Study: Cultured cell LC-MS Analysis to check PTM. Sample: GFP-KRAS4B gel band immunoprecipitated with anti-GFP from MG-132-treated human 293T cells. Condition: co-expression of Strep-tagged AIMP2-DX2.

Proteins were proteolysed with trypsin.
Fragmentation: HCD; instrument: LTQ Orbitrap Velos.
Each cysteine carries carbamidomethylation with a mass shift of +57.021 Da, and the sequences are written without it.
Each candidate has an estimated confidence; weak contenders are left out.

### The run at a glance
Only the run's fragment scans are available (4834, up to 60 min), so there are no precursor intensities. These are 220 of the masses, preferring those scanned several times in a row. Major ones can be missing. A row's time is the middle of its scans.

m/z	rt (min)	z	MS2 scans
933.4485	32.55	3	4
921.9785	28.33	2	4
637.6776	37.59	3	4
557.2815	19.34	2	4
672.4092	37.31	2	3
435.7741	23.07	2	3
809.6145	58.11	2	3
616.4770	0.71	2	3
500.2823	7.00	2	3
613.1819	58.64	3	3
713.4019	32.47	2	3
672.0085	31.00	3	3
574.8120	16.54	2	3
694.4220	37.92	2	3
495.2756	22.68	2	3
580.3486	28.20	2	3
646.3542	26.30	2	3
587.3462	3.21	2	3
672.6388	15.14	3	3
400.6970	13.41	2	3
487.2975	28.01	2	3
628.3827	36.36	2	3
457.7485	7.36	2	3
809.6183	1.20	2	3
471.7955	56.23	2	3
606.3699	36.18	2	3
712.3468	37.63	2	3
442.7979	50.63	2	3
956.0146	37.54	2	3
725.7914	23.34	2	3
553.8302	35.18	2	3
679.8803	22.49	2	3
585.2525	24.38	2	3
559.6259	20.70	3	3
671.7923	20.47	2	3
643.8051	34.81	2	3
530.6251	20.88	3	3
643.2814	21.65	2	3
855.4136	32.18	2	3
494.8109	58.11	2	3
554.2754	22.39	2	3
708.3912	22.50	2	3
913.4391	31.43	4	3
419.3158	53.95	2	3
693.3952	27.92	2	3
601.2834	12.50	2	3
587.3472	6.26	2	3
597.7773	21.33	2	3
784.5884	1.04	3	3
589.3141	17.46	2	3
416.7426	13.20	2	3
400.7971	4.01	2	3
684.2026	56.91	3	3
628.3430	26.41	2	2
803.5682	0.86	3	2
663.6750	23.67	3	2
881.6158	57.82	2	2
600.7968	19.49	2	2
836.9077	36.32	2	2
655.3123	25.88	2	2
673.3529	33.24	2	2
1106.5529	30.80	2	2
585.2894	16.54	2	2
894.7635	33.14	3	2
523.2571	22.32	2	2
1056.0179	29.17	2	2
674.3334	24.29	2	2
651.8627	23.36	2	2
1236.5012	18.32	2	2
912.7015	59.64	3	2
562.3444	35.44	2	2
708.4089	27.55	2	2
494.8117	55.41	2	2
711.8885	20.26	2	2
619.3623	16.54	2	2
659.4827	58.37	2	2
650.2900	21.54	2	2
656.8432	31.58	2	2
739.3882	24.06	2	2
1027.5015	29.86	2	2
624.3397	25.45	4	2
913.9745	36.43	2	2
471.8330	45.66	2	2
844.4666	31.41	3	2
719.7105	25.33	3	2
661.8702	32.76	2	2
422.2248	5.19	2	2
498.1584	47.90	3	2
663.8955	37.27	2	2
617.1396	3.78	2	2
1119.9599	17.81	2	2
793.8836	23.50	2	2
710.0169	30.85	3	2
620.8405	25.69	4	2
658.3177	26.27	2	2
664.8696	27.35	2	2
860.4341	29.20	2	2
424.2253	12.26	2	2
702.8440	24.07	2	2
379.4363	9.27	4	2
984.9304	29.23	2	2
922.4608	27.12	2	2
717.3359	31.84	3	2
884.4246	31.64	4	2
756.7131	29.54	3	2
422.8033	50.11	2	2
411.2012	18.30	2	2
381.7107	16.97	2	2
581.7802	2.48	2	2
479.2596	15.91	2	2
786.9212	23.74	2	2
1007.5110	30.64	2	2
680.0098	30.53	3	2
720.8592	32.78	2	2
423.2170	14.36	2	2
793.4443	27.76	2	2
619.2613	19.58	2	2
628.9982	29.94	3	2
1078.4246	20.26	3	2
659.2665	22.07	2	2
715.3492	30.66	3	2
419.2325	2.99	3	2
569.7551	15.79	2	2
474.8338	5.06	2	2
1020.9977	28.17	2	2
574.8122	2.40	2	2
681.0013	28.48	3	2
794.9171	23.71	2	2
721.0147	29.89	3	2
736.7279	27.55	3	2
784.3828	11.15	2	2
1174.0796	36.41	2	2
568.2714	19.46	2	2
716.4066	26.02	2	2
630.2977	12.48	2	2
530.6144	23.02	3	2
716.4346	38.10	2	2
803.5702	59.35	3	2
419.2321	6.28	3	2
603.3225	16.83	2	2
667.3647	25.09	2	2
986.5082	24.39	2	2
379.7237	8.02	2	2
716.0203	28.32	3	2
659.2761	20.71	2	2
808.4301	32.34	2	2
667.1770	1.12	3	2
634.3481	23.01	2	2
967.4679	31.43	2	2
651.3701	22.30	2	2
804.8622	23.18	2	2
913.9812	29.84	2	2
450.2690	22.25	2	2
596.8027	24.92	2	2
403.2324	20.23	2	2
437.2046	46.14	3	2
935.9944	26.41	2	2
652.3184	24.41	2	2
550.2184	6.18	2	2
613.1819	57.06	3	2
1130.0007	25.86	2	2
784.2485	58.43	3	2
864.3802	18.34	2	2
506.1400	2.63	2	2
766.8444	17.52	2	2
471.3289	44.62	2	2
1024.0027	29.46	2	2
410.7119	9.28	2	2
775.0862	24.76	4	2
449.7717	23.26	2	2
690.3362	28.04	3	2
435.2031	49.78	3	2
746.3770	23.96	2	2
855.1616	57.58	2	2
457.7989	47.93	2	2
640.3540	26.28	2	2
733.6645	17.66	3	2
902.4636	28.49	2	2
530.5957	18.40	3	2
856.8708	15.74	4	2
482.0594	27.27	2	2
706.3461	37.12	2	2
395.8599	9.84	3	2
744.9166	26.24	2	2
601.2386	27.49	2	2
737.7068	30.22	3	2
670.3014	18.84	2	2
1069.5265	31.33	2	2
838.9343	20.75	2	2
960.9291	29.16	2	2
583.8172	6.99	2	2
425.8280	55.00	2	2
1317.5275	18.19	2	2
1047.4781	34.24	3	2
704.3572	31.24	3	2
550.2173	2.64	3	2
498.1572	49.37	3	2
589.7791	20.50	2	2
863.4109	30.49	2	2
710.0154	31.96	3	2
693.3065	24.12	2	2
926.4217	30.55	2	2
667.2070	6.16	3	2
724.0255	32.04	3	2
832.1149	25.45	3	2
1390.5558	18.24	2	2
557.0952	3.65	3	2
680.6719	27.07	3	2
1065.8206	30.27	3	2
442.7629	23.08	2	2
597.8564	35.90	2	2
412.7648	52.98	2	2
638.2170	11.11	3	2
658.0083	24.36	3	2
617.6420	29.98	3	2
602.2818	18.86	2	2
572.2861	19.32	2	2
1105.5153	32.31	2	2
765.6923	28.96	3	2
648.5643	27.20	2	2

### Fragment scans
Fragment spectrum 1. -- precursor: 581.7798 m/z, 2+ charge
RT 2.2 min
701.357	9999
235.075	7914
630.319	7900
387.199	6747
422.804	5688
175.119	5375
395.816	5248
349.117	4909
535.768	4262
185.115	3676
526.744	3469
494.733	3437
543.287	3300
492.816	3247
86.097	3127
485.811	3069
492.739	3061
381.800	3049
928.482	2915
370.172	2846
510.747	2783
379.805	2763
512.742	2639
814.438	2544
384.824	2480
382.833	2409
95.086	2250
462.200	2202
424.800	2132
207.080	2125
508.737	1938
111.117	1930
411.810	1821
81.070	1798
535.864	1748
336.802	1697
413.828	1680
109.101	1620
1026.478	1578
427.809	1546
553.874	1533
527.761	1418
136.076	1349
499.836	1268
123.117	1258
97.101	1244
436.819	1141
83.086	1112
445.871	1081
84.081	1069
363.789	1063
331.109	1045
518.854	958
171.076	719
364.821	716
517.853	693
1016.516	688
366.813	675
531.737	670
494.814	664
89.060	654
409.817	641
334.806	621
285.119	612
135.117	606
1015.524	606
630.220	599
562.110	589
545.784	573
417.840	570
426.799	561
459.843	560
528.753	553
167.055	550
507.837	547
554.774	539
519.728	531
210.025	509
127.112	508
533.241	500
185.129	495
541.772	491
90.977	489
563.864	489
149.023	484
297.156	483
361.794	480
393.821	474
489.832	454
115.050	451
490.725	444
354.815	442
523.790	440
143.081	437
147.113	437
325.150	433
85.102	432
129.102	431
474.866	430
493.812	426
Suggested sequence: M[+15.9949]SNLASGVPDR
Reliability: firm
Marked peaks:
ion	m/z
y1	175.119
y3	387.199
y5	543.287
y6	630.319
y7	701.357
y8	814.438
y9	928.482
y10	1015.524
b2	235.075
b3	349.117
b4	462.200
b5	533.241
y3-17	370.172
b2-64	171.076
b3-64	285.119
b3-18	331.109
a2	207.080
Imm-L/I	86.097

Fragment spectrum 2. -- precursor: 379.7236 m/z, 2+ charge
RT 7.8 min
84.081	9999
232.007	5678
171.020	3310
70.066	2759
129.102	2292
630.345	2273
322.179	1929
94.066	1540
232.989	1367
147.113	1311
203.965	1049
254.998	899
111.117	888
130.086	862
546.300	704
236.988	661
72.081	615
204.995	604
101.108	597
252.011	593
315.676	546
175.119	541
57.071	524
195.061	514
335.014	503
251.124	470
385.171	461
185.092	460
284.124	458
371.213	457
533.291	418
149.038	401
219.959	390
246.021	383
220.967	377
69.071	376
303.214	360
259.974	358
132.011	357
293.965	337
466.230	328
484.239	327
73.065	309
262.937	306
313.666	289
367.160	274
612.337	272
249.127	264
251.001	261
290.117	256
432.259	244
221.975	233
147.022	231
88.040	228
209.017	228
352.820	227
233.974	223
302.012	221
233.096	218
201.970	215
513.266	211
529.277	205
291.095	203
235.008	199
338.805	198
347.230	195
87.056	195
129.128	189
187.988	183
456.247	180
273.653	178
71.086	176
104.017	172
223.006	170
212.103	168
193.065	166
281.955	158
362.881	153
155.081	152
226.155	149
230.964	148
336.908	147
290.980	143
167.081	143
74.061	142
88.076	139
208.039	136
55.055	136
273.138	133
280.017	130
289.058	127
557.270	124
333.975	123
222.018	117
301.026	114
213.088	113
Suggested sequence: KPGESLK
Reliability: good
From: Immunoglobulin heavy variable 5-51 (IGHV5-51, A0A0C4DH38)
Marked peaks:
ion	m/z
y1	147.113
y3	347.230
y5	533.291
y6	630.345
y6^2	315.676
b2	226.155
b6	612.337
y1-18	129.102
y1-17	130.086
a1	101.108
precursor-17^2	371.213
Imm-P	70.066
Imm-K-17	84.081

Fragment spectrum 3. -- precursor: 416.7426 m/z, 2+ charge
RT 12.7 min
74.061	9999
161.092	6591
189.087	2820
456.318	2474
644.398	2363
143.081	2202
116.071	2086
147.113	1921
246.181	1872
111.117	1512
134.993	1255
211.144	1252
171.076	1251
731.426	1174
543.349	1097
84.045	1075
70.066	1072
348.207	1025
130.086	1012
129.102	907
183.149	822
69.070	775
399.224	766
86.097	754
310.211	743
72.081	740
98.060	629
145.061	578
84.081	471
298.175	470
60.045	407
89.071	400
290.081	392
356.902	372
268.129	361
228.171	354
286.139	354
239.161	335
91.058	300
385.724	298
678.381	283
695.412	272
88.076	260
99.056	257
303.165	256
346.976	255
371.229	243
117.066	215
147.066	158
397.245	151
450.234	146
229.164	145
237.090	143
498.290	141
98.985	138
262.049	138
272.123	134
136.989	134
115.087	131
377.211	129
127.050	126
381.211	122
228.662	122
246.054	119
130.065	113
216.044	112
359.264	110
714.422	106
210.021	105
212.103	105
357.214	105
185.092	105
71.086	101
Suggested sequence: TSTSPIVK
Reliability: firm
Marked peaks:
ion	m/z
y1	147.113
y2	246.181
y3	359.264
y4	456.318
y4^2	228.662
y5	543.349
y6	644.398
y7	731.426
b2	189.087
y1-18	129.102
y1-17	130.086
y2-18	228.171
y7-18^2	357.214
b2-18	171.076
b3-18	272.123
a1	74.061
a2	161.092
internal PI-28	183.149
internal SP	185.092
internal PI	211.144
internal TSP-18	268.129
internal TSP	286.139
internal SPI	298.175
internal PIV	310.211
internal SPIV	397.245
internal TSPI	399.224
Imm-S	60.045
Imm-P	70.066
Imm-V	72.081
Imm-K-17	84.081
Imm-L/I	86.097

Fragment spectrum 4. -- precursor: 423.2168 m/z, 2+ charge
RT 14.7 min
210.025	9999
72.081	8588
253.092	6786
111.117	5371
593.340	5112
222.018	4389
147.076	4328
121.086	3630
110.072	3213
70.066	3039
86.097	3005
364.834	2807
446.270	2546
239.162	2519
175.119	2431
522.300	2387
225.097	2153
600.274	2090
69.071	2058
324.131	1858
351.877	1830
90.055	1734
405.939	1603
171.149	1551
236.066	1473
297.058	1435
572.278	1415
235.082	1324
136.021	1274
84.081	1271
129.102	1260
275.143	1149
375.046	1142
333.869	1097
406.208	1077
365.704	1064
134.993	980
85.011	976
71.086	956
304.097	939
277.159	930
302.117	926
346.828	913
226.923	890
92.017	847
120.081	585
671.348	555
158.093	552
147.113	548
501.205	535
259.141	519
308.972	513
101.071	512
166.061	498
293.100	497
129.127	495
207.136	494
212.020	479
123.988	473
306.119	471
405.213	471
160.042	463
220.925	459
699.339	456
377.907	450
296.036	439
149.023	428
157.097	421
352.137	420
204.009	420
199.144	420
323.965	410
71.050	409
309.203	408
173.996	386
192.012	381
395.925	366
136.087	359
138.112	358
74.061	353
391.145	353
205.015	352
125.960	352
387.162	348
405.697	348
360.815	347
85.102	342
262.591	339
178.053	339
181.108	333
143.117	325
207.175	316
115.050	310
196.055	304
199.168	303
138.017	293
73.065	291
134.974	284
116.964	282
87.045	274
Suggested sequence: DHAVFTR
Reliability: good
From: DnaJ homolog subfamily A member 1 (DNAJA1, P31689)
Marked peaks:
ion	m/z
y1	175.119
y4	522.300
y5	593.340
y6^2	365.704
b2	253.092
b3	324.131
y1-17	158.093
y2-17	259.141
y3-17	406.208
b2-18	235.082
b3-18	306.119
a2	225.097
Imm-V	72.081
Imm-T	74.061
Imm-H	110.072
Imm-F	120.081

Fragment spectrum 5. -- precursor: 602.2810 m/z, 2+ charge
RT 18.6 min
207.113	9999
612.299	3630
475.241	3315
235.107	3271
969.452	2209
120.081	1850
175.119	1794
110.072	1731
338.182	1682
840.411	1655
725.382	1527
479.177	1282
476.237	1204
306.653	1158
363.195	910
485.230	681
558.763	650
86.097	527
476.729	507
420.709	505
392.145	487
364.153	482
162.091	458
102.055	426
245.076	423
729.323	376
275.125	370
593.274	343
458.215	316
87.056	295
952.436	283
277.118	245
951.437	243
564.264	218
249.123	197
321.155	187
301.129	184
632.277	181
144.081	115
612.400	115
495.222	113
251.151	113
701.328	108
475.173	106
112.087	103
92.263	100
Suggested sequence: SFEDIHHYR
Reliability: firm
From: GTPase KRas (KRAS, P01116)
Marked peaks:
ion	m/z
y1	175.119
y2	338.182
y3	475.241
y4	612.299
y4^2	306.653
y5	725.382
y5^2	363.195
y6	840.411
y6^2	420.709
y7	969.452
y7^2	485.230
y8^2	558.763
b2	235.107
b3	364.153
b4	479.177
b6	729.323
y2-17	321.155
y3-17	458.215
y7-18	951.437
a2	207.113
a6	701.328
precursor-18^2	593.274
internal ED	245.076
internal FE-28	249.123
internal IH	251.151
internal HH	275.125
internal FE	277.118
internal HY	301.129
internal FED	392.145
internal EDIH	495.222
Imm-L/I	86.097
Imm-E	102.055
Imm-H	110.072
Imm-R-17	112.087
Imm-F	120.081
y7-18 isotope	952.436

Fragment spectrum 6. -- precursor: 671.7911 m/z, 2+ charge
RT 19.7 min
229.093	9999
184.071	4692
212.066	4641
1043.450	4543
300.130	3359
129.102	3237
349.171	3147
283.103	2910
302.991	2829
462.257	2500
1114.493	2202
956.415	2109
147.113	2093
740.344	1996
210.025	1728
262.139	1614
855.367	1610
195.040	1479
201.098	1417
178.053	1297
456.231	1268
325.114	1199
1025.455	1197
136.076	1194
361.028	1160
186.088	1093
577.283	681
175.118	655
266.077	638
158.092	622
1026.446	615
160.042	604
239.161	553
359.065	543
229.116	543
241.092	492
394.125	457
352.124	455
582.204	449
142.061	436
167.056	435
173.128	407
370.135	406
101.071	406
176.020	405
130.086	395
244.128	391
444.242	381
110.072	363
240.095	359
Suggested sequence: NNASTDYDLSDK
Reliability: firm
From: Large ribosomal subunit protein uL3 (RPL3, P39023)
Marked peaks:
ion	m/z
y1	147.113
y2	262.139
y3	349.171
y4	462.257
y5	577.283
y6	740.344
y7	855.367
y8	956.415
y9	1043.450
y10	1114.493
b2	229.093
b3	300.130
y1-18	129.102
y1-17	130.086
y2-18	244.128
y4-18	444.242
b2-17	212.066
b3-17	283.103
b4-17	370.135
a2	201.098
internal NA-28	158.092
internal NA	186.088
internal DL	229.116
internal DYD	394.125
Imm-Y	136.076

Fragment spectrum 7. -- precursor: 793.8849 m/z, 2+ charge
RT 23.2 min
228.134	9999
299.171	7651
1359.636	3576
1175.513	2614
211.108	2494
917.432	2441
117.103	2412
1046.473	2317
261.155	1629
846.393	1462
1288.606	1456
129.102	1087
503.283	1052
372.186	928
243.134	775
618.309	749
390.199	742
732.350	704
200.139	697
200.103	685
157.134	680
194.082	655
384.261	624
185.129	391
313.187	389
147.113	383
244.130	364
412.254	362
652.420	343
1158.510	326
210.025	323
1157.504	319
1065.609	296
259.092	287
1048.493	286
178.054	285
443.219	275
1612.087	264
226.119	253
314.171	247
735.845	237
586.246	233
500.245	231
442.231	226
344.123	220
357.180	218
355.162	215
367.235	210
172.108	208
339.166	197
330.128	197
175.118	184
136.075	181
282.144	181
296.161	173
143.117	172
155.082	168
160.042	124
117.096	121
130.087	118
Suggested sequence: VQALEEANNDLENK
Reliability: firm
From: Keratin, type I cytoskeletal 9 (KRT9, P35527) (or a close relative), a common contaminant
Marked peaks:
ion	m/z
y1	147.113
y2	261.155
y3	390.199
y4	503.283
y5	618.309
y6	732.350
y7	846.393
y8	917.432
y9	1046.473
y10	1175.513
y11	1288.606
y12	1359.636
b2	228.134
b3	299.171
b4	412.254
y1-18	129.102
y1-17	130.087
y2-17	244.130
y3-18	372.186
y10-18	1157.504
b2-17	211.108
b3-17	282.144
a2	200.139
a4	384.261
internal AL-28	157.134
internal QA-28	172.108
internal AL	185.129
internal QA	200.103
internal LE	243.134
internal EE	259.092
internal ALE-18	296.161
internal QAL	313.187
internal ALE	314.171
internal EEA	330.128
internal QALE	442.231
y10-18 isotope	1158.510

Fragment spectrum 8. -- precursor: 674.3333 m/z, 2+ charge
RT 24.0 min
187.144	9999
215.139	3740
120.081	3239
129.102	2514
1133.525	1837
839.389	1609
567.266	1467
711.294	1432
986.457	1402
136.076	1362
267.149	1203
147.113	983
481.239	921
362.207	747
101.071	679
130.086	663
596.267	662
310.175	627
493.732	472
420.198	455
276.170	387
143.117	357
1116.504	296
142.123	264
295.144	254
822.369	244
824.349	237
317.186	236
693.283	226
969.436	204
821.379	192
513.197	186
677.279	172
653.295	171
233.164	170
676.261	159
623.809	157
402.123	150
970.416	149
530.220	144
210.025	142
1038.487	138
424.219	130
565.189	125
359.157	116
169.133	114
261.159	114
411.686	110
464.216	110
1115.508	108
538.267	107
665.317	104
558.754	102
Suggested sequence: TIFFKDDGNYK
Reliability: firm
From: Green fluorescent protein (GFP, P42212, Aequorea victoria)
Marked peaks:
ion	m/z
y1	147.113
y2	310.175
y3	424.219
y4	481.239
y5	596.267
y6	711.294
y7	839.389
y7^2	420.198
y8	986.457
y8^2	493.732
y9	1133.525
y9^2	567.266
y10^2	623.809
b2	215.139
b3	362.207
b9	1038.487
y1-18	129.102
y1-17	130.086
y4-17	464.216
y6-18	693.283
y7-18	821.379
y7-17	822.369
y7-17^2	411.686
y8-17	969.436
y9-18	1115.508
y9-17	1116.504
y9-17^2	558.754
a2	187.144
internal IF-28	233.164
internal IF	261.159
internal FF-28	267.149
internal FK	276.170
internal FF	295.144
internal KDD	359.157
internal DDGN	402.123
internal FFKD	538.267
Imm-F	120.081
Imm-Y	136.076

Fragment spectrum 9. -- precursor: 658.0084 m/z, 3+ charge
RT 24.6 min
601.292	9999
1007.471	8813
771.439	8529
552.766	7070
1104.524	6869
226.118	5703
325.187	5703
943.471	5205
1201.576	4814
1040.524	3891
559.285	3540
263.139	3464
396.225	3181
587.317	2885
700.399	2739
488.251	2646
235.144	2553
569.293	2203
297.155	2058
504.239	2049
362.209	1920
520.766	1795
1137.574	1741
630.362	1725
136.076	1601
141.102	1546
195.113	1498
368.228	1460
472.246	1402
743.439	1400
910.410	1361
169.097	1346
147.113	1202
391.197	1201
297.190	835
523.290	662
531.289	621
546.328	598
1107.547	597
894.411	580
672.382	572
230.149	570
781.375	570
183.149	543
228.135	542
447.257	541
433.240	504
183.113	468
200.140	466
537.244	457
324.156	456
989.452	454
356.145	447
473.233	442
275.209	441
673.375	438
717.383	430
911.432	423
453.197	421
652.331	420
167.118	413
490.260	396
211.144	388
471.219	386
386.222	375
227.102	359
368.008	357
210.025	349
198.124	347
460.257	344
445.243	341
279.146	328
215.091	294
Suggested sequence: APQVYVLPPPEEEM[+15.9949]TKK
Reliability: firm
Marked peaks:
ion	m/z
y1	147.113
y2	275.209
y4	523.290
y5	652.331
y6	781.375
y7	910.410
y8	1007.471
y8^2	504.239
y9	1104.524
y9^2	552.766
y10	1201.576
y10^2	601.292
b2	169.097
b3	297.155
b4	396.225
b5	559.285
b7	771.439
y8-64	943.471
y8-18	989.452
y9-64	1040.524
y9-64^2	520.766
y10-64	1137.574
y10-64^2	569.293
b3-18	279.146
a2	141.102
a4	368.228
a5	531.289
a7	743.439
internal PP-28	167.118
internal LP-28	183.149
internal PP	195.113
internal PQ-28	198.124
internal QV-28	200.140
internal LP	211.144
internal PQ	226.118
internal PE	227.102
internal QV	228.135
internal TK	230.149
internal VY-28	235.144
internal VY	263.139
internal PPE	324.156
internal PQV	325.187
internal PEE	356.145
internal VYV	362.209
internal QVY	391.197
internal PPEE	453.197
internal PQVY	488.251
internal PQVYV	587.317
internal PQVYVL	700.399
Imm-Y	136.076

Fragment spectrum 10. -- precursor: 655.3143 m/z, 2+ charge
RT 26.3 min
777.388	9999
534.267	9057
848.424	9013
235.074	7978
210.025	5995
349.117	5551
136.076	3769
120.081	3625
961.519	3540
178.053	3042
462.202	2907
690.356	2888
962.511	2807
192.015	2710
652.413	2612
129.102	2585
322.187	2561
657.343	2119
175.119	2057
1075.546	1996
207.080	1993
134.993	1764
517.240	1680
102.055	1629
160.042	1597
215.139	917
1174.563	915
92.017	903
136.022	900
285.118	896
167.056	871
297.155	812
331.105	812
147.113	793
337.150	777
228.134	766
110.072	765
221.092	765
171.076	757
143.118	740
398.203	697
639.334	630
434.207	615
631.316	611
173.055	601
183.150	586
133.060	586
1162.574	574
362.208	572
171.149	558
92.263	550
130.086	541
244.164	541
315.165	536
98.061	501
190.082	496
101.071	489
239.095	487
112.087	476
Compared with scan 1, this peptide measures about 147.07 Da heavier. Recurring here: that scan's b2, b3 and b4. Moved by the same mass: that scan's y1 to 322.187 (y2 here), y3 to 534.267 (y4 here), y5 to 690.356 (y6 here), y6 to 777.388 (y7 here), y7 to 848.424 (y8 here).
Suggested sequence: M[+15.9949]SNLASGVPDRF
Reliability: firm
Marked peaks:
ion	m/z
y2	322.187
y4	534.267
y6	690.356
y7	777.388
y8	848.424
y10	1075.546
y11	1162.574
b2	235.074
b3	349.117
b4	462.202
y4-17	517.240
b2-64	171.076
b3-64	285.118
b3-18	331.105
b4-64	398.203
a2	207.080
a4	434.207
internal NL	228.134
internal SNL-18	297.155
internal SNL	315.165
Imm-R-17	112.087
Imm-F	120.081

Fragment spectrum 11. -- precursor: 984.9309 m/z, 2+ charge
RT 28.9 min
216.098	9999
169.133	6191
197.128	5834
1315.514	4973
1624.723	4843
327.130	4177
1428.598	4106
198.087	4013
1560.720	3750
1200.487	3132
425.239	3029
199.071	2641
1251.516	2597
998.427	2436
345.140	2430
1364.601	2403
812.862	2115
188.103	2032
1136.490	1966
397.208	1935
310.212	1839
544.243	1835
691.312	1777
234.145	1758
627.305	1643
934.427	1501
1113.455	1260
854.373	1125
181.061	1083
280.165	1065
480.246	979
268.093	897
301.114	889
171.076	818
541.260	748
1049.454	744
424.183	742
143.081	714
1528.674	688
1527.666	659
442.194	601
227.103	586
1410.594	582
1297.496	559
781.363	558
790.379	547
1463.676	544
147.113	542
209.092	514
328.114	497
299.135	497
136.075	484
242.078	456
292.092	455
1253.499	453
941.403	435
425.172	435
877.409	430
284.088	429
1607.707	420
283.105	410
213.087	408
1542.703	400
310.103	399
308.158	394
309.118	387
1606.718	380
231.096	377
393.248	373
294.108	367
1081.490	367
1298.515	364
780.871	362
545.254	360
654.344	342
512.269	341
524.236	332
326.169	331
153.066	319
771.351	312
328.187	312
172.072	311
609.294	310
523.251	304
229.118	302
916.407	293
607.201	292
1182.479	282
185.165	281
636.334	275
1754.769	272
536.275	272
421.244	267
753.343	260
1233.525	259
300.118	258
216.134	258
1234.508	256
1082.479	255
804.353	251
Suggested sequence: NTEPVLDSDGSYFM[+15.9949]YSK
Reliability: firm
Marked peaks:
ion	m/z
y1	147.113
y2	234.145
y3	397.208
y4	544.243
y5	691.312
y6	854.373
y7	941.403
y8	998.427
y9	1113.455
y10	1200.487
y11	1315.514
y12	1428.598
y13	1527.666
y14	1624.723
y14^2	812.862
b2	216.098
b3	345.140
b4	442.194
b5	541.260
b6	654.344
y2-18	216.134
y4-64	480.246
y6-64	790.379
y7-64	877.409
y8-64	934.427
y9-64	1049.454
y10-64	1136.490
y10-18	1182.479
y11-64	1251.516
y11-18	1297.496
y12-64	1364.601
y12-18	1410.594
y13-64	1463.676
y14-64	1560.720
y14-18	1606.718
y14-17^2	804.353
b2-18	198.087
b2-17	199.071
b3-18	327.130
b3-17	328.114
b4-18	424.183
b5-18	523.251
b5-17	524.236
b6-18	636.334
a2	188.103
internal PV-28	169.133
internal PV	197.128
internal EP-18	209.092
internal TE-18	213.087
internal EP	227.103
internal LD	229.118
internal TE	231.096
internal EPV-18	308.158
internal PVL	310.212
internal EPV	326.169
internal VLD	328.187
internal PVLD	425.239
internal PVLDS	512.269
Imm-Y	136.075
y13 isotope	1528.674
y14-18 isotope	1607.707

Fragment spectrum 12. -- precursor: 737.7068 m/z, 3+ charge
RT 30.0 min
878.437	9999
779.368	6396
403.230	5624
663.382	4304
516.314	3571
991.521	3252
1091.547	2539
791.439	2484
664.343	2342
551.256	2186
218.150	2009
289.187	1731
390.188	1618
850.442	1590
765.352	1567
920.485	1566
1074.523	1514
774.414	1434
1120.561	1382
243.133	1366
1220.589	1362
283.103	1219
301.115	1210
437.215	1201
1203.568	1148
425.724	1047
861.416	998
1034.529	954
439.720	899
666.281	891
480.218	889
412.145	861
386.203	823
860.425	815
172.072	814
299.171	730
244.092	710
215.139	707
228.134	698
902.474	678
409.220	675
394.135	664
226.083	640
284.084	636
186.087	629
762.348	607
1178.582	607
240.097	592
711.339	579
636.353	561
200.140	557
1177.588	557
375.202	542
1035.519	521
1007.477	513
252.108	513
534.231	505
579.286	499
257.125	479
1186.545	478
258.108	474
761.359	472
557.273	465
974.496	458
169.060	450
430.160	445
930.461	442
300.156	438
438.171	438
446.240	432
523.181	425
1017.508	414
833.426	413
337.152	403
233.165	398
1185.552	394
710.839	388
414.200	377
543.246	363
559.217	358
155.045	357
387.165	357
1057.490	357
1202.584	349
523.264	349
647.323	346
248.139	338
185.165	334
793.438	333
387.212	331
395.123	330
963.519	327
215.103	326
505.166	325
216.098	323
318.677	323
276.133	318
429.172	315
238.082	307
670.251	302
Suggested sequence: LGEHNIDVLEGNEQFINAAK
Reliability: firm
From: Trypsin (P00761, Sus scrofa), a common contaminant
Marked peaks:
ion	m/z
y2	218.150
y3	289.187
y4	403.230
y5	516.314
y6	663.382
y7	791.439
y8	920.485
y9	1034.529
y10	1091.547
y11	1220.589
b3	300.156
b4	437.215
b5	551.256
b5^2	276.133
b6	664.343
b7	779.368
b7^2	390.188
b8	878.437
b8^2	439.720
b9	991.521
b10	1120.561
b11	1177.588
b13^2	710.839
y2-18	200.140
y4-17	386.203
y7-17	774.414
y8-18	902.474
y9-17	1017.508
y10-17	1074.523
y11-18	1202.584
y11-17	1203.568
b5-17	534.231
b7-18	761.359
b7-17	762.348
b8-18	860.425
b8-17	861.416
b9-17	974.496
a4	409.220
a5	523.264
a8	850.442
a9	963.519
internal GN	172.072
internal NA	186.087
internal DV	215.103
internal LE-28	215.139
internal NE-28	216.098
internal NE-18	226.083
internal NI	228.134
internal EQ-18	240.097
internal LE	243.133
internal NE	244.092
internal HN	252.108
internal NAA	257.125
internal EQ	258.108
internal EGN-18	283.103
internal INA	299.171
internal EGN	301.115
internal FIN	375.202
internal LEGN	414.200
internal GNEQ	429.172
internal EGNE	430.160
internal GEHN	438.171
internal FINA	446.240
internal HNID	480.218
b13^2 isotope	711.339
b11 isotope	1178.582

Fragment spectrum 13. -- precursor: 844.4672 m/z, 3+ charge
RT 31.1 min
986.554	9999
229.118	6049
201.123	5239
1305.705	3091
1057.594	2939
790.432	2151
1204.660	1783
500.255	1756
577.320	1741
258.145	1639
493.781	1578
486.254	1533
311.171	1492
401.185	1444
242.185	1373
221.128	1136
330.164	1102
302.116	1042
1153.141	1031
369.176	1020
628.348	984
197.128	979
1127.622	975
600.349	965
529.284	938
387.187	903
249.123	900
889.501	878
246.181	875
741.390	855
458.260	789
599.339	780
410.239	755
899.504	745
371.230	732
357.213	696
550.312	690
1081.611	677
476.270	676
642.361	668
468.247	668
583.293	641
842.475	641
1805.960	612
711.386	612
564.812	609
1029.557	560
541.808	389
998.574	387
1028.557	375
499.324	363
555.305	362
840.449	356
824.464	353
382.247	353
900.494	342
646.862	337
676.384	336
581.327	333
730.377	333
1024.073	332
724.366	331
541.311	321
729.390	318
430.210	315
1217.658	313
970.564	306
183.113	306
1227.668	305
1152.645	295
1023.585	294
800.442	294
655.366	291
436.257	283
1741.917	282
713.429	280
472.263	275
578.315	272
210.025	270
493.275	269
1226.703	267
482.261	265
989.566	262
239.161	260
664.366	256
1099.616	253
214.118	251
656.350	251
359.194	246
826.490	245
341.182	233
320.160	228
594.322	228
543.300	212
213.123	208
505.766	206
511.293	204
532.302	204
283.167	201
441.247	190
Suggested sequence: VETGVLKPGM[+15.9949]VVTFAPVNVTTEVK
Reliability: good
From: Elongation factor 1-alpha 1 (EEF1A1, P68104) (or a close relative)
Marked peaks:
ion	m/z
y2	246.181
y4	476.270
y5	577.320
y6	676.384
y7	790.432
y8	889.501
y9	986.554
y9^2	493.781
y10	1057.594
y11	1204.660
y12	1305.705
y19^2	1023.585
b2	229.118
b3	330.164
b4	387.187
b5	486.254
b6	599.339
b10	1028.557
b11	1127.622
b12	1226.703
b13^2	664.366
y3-18	357.213
y4-18	458.260
y11-17^2	594.322
b4-18	369.176
b5-18	468.247
b6-18	581.327
b10-18^2	505.766
b11-18^2	555.305
b13-18^2	655.366
b14-17^2	729.390
a2	201.123
a4	359.194
a11	1099.616
internal PV	197.128
internal VN	214.118
internal TF-28	221.128
internal LK	242.185
internal TF	249.123
internal TGV	258.145
internal PGM[+15.9949]	302.116
internal PVN	311.171
internal TFA	320.160
internal TGVL	371.230
internal PGM[+15.9949]V	401.185
internal PVNV	410.239
internal KPGM[+15.9949]	430.210
internal PGM[+15.9949]VV	500.255

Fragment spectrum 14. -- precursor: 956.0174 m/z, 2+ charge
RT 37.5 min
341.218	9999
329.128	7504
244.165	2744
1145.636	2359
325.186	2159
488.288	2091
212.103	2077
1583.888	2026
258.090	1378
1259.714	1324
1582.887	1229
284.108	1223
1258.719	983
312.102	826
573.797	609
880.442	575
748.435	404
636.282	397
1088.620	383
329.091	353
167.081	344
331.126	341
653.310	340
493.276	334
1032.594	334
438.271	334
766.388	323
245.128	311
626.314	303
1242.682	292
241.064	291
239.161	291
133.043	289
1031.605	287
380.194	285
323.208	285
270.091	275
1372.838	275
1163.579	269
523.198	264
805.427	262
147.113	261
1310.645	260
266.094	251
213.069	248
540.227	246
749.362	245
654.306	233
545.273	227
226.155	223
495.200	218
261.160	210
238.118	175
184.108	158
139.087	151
Suggested sequence: CPAPNLLGGPSVFIFPPK
Reliability: firm
Marked peaks:
ion	m/z
y1	147.113
y2	244.165
y3	341.218
y4	488.288
y6	748.435
y9	1031.605
y10	1088.620
y11	1145.636
y12	1258.719
y15	1582.887
b2	258.090
b3	329.128
b5	540.227
b6	653.310
b7	766.388
b9	880.442
b12	1163.579
b13	1310.645
y2-18	226.155
y3-18	323.208
b5-17	523.198
b6-17	636.282
b7-17	749.362
a1	133.043
internal PN-28	184.108
internal PN	212.103
internal FP	245.128
internal FI	261.160
internal PNL	325.186
internal PAPN	380.194
internal PNLL	438.271
internal PAPNL	493.276
y12 isotope	1259.714
y15 isotope	1583.888

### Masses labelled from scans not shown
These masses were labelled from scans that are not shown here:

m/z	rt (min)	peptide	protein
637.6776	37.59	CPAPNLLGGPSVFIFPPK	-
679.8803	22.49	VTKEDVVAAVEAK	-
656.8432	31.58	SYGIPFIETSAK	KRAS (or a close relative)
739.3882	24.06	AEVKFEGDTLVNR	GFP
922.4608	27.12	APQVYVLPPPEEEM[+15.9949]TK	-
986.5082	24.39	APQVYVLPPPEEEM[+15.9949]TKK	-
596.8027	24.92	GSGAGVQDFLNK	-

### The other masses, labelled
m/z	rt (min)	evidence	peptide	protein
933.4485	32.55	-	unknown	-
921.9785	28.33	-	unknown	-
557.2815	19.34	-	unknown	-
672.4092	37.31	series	likely an ethoxylated polymer, one of a series with steps of C2H4O	-
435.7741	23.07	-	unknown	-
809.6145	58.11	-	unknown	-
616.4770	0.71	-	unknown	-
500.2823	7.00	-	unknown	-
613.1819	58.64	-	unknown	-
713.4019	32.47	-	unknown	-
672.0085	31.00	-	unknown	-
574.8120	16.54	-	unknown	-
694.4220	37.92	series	likely an ethoxylated polymer, one of a series with steps of C2H4O	-
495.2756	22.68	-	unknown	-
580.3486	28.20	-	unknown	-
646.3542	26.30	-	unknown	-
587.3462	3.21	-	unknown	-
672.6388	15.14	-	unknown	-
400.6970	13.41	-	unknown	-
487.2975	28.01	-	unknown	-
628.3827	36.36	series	likely an ethoxylated polymer, one of a series with steps of C2H4O	-
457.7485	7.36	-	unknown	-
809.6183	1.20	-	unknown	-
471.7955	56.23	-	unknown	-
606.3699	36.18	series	likely an ethoxylated polymer, one of a series with steps of C2H4O	-
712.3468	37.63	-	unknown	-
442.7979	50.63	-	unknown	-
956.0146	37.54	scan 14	CPAPNLLGGPSVFIFPPK	-
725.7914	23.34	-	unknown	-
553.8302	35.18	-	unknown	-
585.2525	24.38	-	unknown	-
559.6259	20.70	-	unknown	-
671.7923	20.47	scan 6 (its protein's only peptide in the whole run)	NNASTDYDLSDK	RPL3 (rests on one peptide)
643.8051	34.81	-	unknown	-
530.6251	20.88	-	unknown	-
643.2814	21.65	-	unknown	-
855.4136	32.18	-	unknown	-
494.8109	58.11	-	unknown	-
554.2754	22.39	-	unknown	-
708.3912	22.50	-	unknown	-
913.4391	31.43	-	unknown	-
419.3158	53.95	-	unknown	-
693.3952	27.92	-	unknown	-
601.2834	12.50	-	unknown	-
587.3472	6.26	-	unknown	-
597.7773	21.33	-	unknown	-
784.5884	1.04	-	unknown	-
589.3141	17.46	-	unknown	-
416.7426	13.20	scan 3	TSTSPIVK	-
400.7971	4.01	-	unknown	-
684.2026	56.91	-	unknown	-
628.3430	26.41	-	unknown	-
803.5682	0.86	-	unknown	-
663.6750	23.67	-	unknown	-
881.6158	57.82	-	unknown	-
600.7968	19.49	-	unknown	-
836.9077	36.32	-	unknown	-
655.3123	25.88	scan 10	M[+15.9949]SNLASGVPDRF	-
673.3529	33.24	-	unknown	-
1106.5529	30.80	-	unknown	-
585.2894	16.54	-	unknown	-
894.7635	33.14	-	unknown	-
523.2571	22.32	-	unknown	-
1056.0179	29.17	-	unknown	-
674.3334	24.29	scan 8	TIFFKDDGNYK	GFP
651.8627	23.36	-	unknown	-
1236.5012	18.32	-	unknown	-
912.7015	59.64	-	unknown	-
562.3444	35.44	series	likely an ethoxylated polymer, one of a series with steps of C2H4O	-
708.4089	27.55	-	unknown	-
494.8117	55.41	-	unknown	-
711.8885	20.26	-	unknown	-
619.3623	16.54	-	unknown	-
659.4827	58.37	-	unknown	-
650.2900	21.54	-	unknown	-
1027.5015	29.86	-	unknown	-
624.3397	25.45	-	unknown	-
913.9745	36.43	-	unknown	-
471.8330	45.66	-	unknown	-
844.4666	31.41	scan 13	VETGVLKPGM[+15.9949]VVTFAPVNVTTEVK	EEF1A1 (or a close relative)
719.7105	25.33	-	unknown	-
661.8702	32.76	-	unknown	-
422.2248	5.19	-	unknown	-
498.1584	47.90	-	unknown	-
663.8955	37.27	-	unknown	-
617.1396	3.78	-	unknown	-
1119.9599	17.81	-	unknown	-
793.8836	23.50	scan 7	VQALEEANNDLENK	KRT9 (or a close relative), a contaminant
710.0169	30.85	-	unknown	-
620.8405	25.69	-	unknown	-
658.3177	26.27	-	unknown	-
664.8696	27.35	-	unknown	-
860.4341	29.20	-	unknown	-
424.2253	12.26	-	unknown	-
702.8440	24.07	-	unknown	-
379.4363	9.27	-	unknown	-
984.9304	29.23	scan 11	NTEPVLDSDGSYFM[+15.9949]YSK	-
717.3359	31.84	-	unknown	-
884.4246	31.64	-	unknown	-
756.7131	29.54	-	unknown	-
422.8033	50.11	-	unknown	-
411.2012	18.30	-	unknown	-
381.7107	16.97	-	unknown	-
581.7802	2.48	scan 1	M[+15.9949]SNLASGVPDR	-
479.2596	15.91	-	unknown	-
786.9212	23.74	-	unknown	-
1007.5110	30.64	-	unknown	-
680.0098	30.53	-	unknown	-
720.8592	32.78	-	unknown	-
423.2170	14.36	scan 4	DHAVFTR	DNAJA1
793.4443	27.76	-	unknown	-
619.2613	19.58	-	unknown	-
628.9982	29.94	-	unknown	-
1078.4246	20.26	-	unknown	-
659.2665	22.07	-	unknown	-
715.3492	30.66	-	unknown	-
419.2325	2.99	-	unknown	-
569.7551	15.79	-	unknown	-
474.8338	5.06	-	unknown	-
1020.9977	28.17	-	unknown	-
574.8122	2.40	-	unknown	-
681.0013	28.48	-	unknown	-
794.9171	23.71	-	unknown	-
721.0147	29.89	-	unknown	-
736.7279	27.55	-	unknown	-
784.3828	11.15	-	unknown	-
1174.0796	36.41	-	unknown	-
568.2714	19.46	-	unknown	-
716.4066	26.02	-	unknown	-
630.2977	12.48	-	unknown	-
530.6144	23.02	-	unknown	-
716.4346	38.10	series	likely an ethoxylated polymer, one of a series with steps of C2H4O	-
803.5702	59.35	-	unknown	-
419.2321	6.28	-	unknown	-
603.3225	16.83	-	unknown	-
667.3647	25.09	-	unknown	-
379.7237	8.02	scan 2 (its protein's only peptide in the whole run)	KPGESLK	IGHV5-51 (rests on one peptide)
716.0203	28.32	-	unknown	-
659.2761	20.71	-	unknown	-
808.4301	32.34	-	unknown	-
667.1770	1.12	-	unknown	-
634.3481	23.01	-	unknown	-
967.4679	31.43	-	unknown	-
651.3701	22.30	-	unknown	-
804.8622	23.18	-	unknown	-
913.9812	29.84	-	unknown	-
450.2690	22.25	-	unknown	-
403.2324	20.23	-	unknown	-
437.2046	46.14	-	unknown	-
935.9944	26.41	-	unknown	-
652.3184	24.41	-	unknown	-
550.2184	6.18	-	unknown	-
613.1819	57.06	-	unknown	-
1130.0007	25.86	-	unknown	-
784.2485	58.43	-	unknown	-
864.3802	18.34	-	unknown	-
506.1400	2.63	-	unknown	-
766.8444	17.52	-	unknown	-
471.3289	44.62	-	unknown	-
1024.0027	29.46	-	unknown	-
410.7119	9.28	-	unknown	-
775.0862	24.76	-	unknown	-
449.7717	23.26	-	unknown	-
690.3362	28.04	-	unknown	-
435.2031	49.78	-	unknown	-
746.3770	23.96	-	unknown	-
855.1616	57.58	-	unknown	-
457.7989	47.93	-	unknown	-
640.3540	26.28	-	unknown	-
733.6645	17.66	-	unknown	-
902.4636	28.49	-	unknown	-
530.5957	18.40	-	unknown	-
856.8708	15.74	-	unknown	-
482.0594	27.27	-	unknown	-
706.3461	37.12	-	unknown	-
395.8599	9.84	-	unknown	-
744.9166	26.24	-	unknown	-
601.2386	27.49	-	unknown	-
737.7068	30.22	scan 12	LGEHNIDVLEGNEQFINAAK	Trypsin (P00761) of Sus scrofa, a contaminant
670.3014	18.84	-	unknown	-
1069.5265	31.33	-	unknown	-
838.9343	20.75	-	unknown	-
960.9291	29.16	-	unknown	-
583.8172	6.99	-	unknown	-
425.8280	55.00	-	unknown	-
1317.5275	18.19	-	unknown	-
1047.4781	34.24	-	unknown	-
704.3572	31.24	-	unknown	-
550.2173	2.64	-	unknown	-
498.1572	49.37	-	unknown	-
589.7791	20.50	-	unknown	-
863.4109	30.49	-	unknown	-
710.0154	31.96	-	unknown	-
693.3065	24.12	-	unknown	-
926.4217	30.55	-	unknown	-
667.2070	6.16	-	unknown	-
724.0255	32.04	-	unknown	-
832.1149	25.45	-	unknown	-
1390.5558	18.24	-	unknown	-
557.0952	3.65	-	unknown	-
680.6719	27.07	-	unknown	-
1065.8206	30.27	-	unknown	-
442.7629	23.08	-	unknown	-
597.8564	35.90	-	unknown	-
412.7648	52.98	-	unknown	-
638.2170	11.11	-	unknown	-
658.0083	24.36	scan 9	APQVYVLPPPEEEM[+15.9949]TKK	-
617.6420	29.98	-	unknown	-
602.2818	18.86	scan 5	SFEDIHHYR	KRAS
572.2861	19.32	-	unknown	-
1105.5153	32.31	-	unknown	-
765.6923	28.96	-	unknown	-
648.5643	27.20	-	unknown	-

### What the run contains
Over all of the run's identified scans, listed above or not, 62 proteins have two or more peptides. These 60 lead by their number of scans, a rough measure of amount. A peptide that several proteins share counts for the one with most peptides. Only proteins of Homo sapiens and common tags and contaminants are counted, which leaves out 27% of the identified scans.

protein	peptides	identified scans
Keratin, type II cytoskeletal 1 (KRT1, P04264), a common contaminant	27	31
Green fluorescent protein (GFP, P42212, Aequorea victoria)	13	24
Keratin, type I cytoskeletal 10 (KRT10, P13645), a common contaminant	20	23
GTPase KRas (KRAS, P01116)	11	20
Large ribosomal subunit protein uL4 (RPL4, P36578)	13	13
Elongation factor 1-alpha 1 (EEF1A1, P68104) (or a close relative)	12	13
Tubulin alpha-1B chain (TUBA1B, P68363) (or a close relative)	11	13
Eukaryotic initiation factor 4A-I (EIF4A1, P60842)	11	12
Keratin, type I cytoskeletal 9 (KRT9, P35527), a common contaminant	10	12
Heterogeneous nuclear ribonucleoprotein H (HNRNPH1, P31943)	9	11
Alpha-enolase (ENO1, P06733)	9	11
RuvB-like 2 (RUVBL2, Q9Y230)	10	10
Trypsin (P00761, Sus scrofa), a common contaminant	4	10
Tubulin beta chain (TUBB, P07437)	9	9
Keratin, type II cytoskeletal 2 epidermal (KRT2, P35908), a common contaminant	8	8
Large ribosomal subunit protein uL30 (RPL7, P18124)	7	8
Y-box-binding protein 1 (YBX1, P67809)	6	8
Albumin (ALB, P02769, Bos taurus), a common contaminant	6	7
Keratin, type II cytoskeletal 5 (KRT5, P13647), a common contaminant	6	6
Heat shock 70 kDa protein 1A (HSPA1A, P0DMV8)	6	6
Large ribosomal subunit protein eL13 (RPL13, P26373)	6	6
RuvB-like 1 (RUVBL1, Q9Y265)	5	5
Probable ATP-dependent RNA helicase DDX41 (DDX41, Q9UJV9)	5	5
Protein-L-isoaspartate(D-aspartate) O-methyltransferase (PCMT1, P22061)	4	5
Large ribosomal subunit protein eL8 (RPL7A, P62424)	4	5
DnaJ homolog subfamily A member 1 (DNAJA1, P31689)	4	5
Flotillin-1 (FLOT1, O75955)	4	4
Histone H1.4 (H1-4, P10412) (or a close relative)	4	4
Galectin-3-binding protein (LGALS3BP, Q08380)	4	4
Eukaryotic initiation factor 4A-III (EIF4A3, P38919)	4	4
Small ribosomal subunit protein eS8 (RPS8, P62241)	4	4
Alpha-S1-casein (CSN1S1, P02662, Bos taurus), a common contaminant	3	4
Actin, cytoplasmic 2 (ACTG1, P63261) (or a close relative)	3	3
Large ribosomal subunit protein eL6 (RPL6, Q02878)	3	3
Keratin, type I cytoskeletal 14 (KRT14, P02533), a common contaminant	3	3
Protein disulfide-isomerase A6 (PDIA6, Q15084)	3	3
Small ribosomal subunit protein uS4 (RPS9, P46781)	3	3
Collagen alpha-2(I) chain (COL1A2, P08123)	3	3
Small ribosomal subunit protein uS3 (RPS3, P23396)	3	3
Flotillin-2 (FLOT2, Q14254)	3	3
Eukaryotic translation initiation factor 2 subunit 3B (EIF2S3B, Q2VIR3) (or a close relative)	2	2
Large ribosomal subunit protein uL13 (RPL13A, P40429)	2	2
Putative protein FAM10A4 (ST13P4, Q8IZP2) (or a close relative)	2	2
ATP-dependent RNA helicase DDX39A (DDX39A, O00148) (or a close relative)	2	2
Eukaryotic translation initiation factor 3 subunit F (EIF3F, O00303)	2	2
Immunoglobulin lambda-1 light chain (P0DOX8) (or a close relative)	2	2
Creatine kinase B-type (CKB, P12277)	2	2
Trifunctional enzyme subunit beta, mitochondrial (HADHB, P55084)	2	2
Stress-70 protein, mitochondrial (HSPA9, P38646)	2	2
Small ribosomal subunit protein eS6 (RPS6, P62753)	2	2
Cell growth-regulating nucleolar protein (LYAR, Q9NX58)	2	2
GTP-binding nuclear protein Ran (RAN, P62826)	2	2
Ubiquitin-ribosomal protein eL40 fusion protein (UBA52, P62987) (or a close relative)	2	2
Elongation factor Tu, mitochondrial (TUFM, P49411)	2	2
Dolichyl-diphosphooligosaccharide--protein glycosyltransferase 48 kDa subunit (DDOST, P39656)	2	2
Serine/threonine-protein phosphatase 2A 55 kDa regulatory subunit B alpha isoform (PPP2R2A, P63151)	2	2
Keratin, type I cytoskeletal 18 (KRT18, P05783)	2	2
Serine hydroxymethyltransferase, mitochondrial (SHMT2, P34897)	2	2
Large ribosomal subunit protein eL29 (RPL29, P47914)	2	2
Septin-7 (SEPTIN7, Q16181)	2	2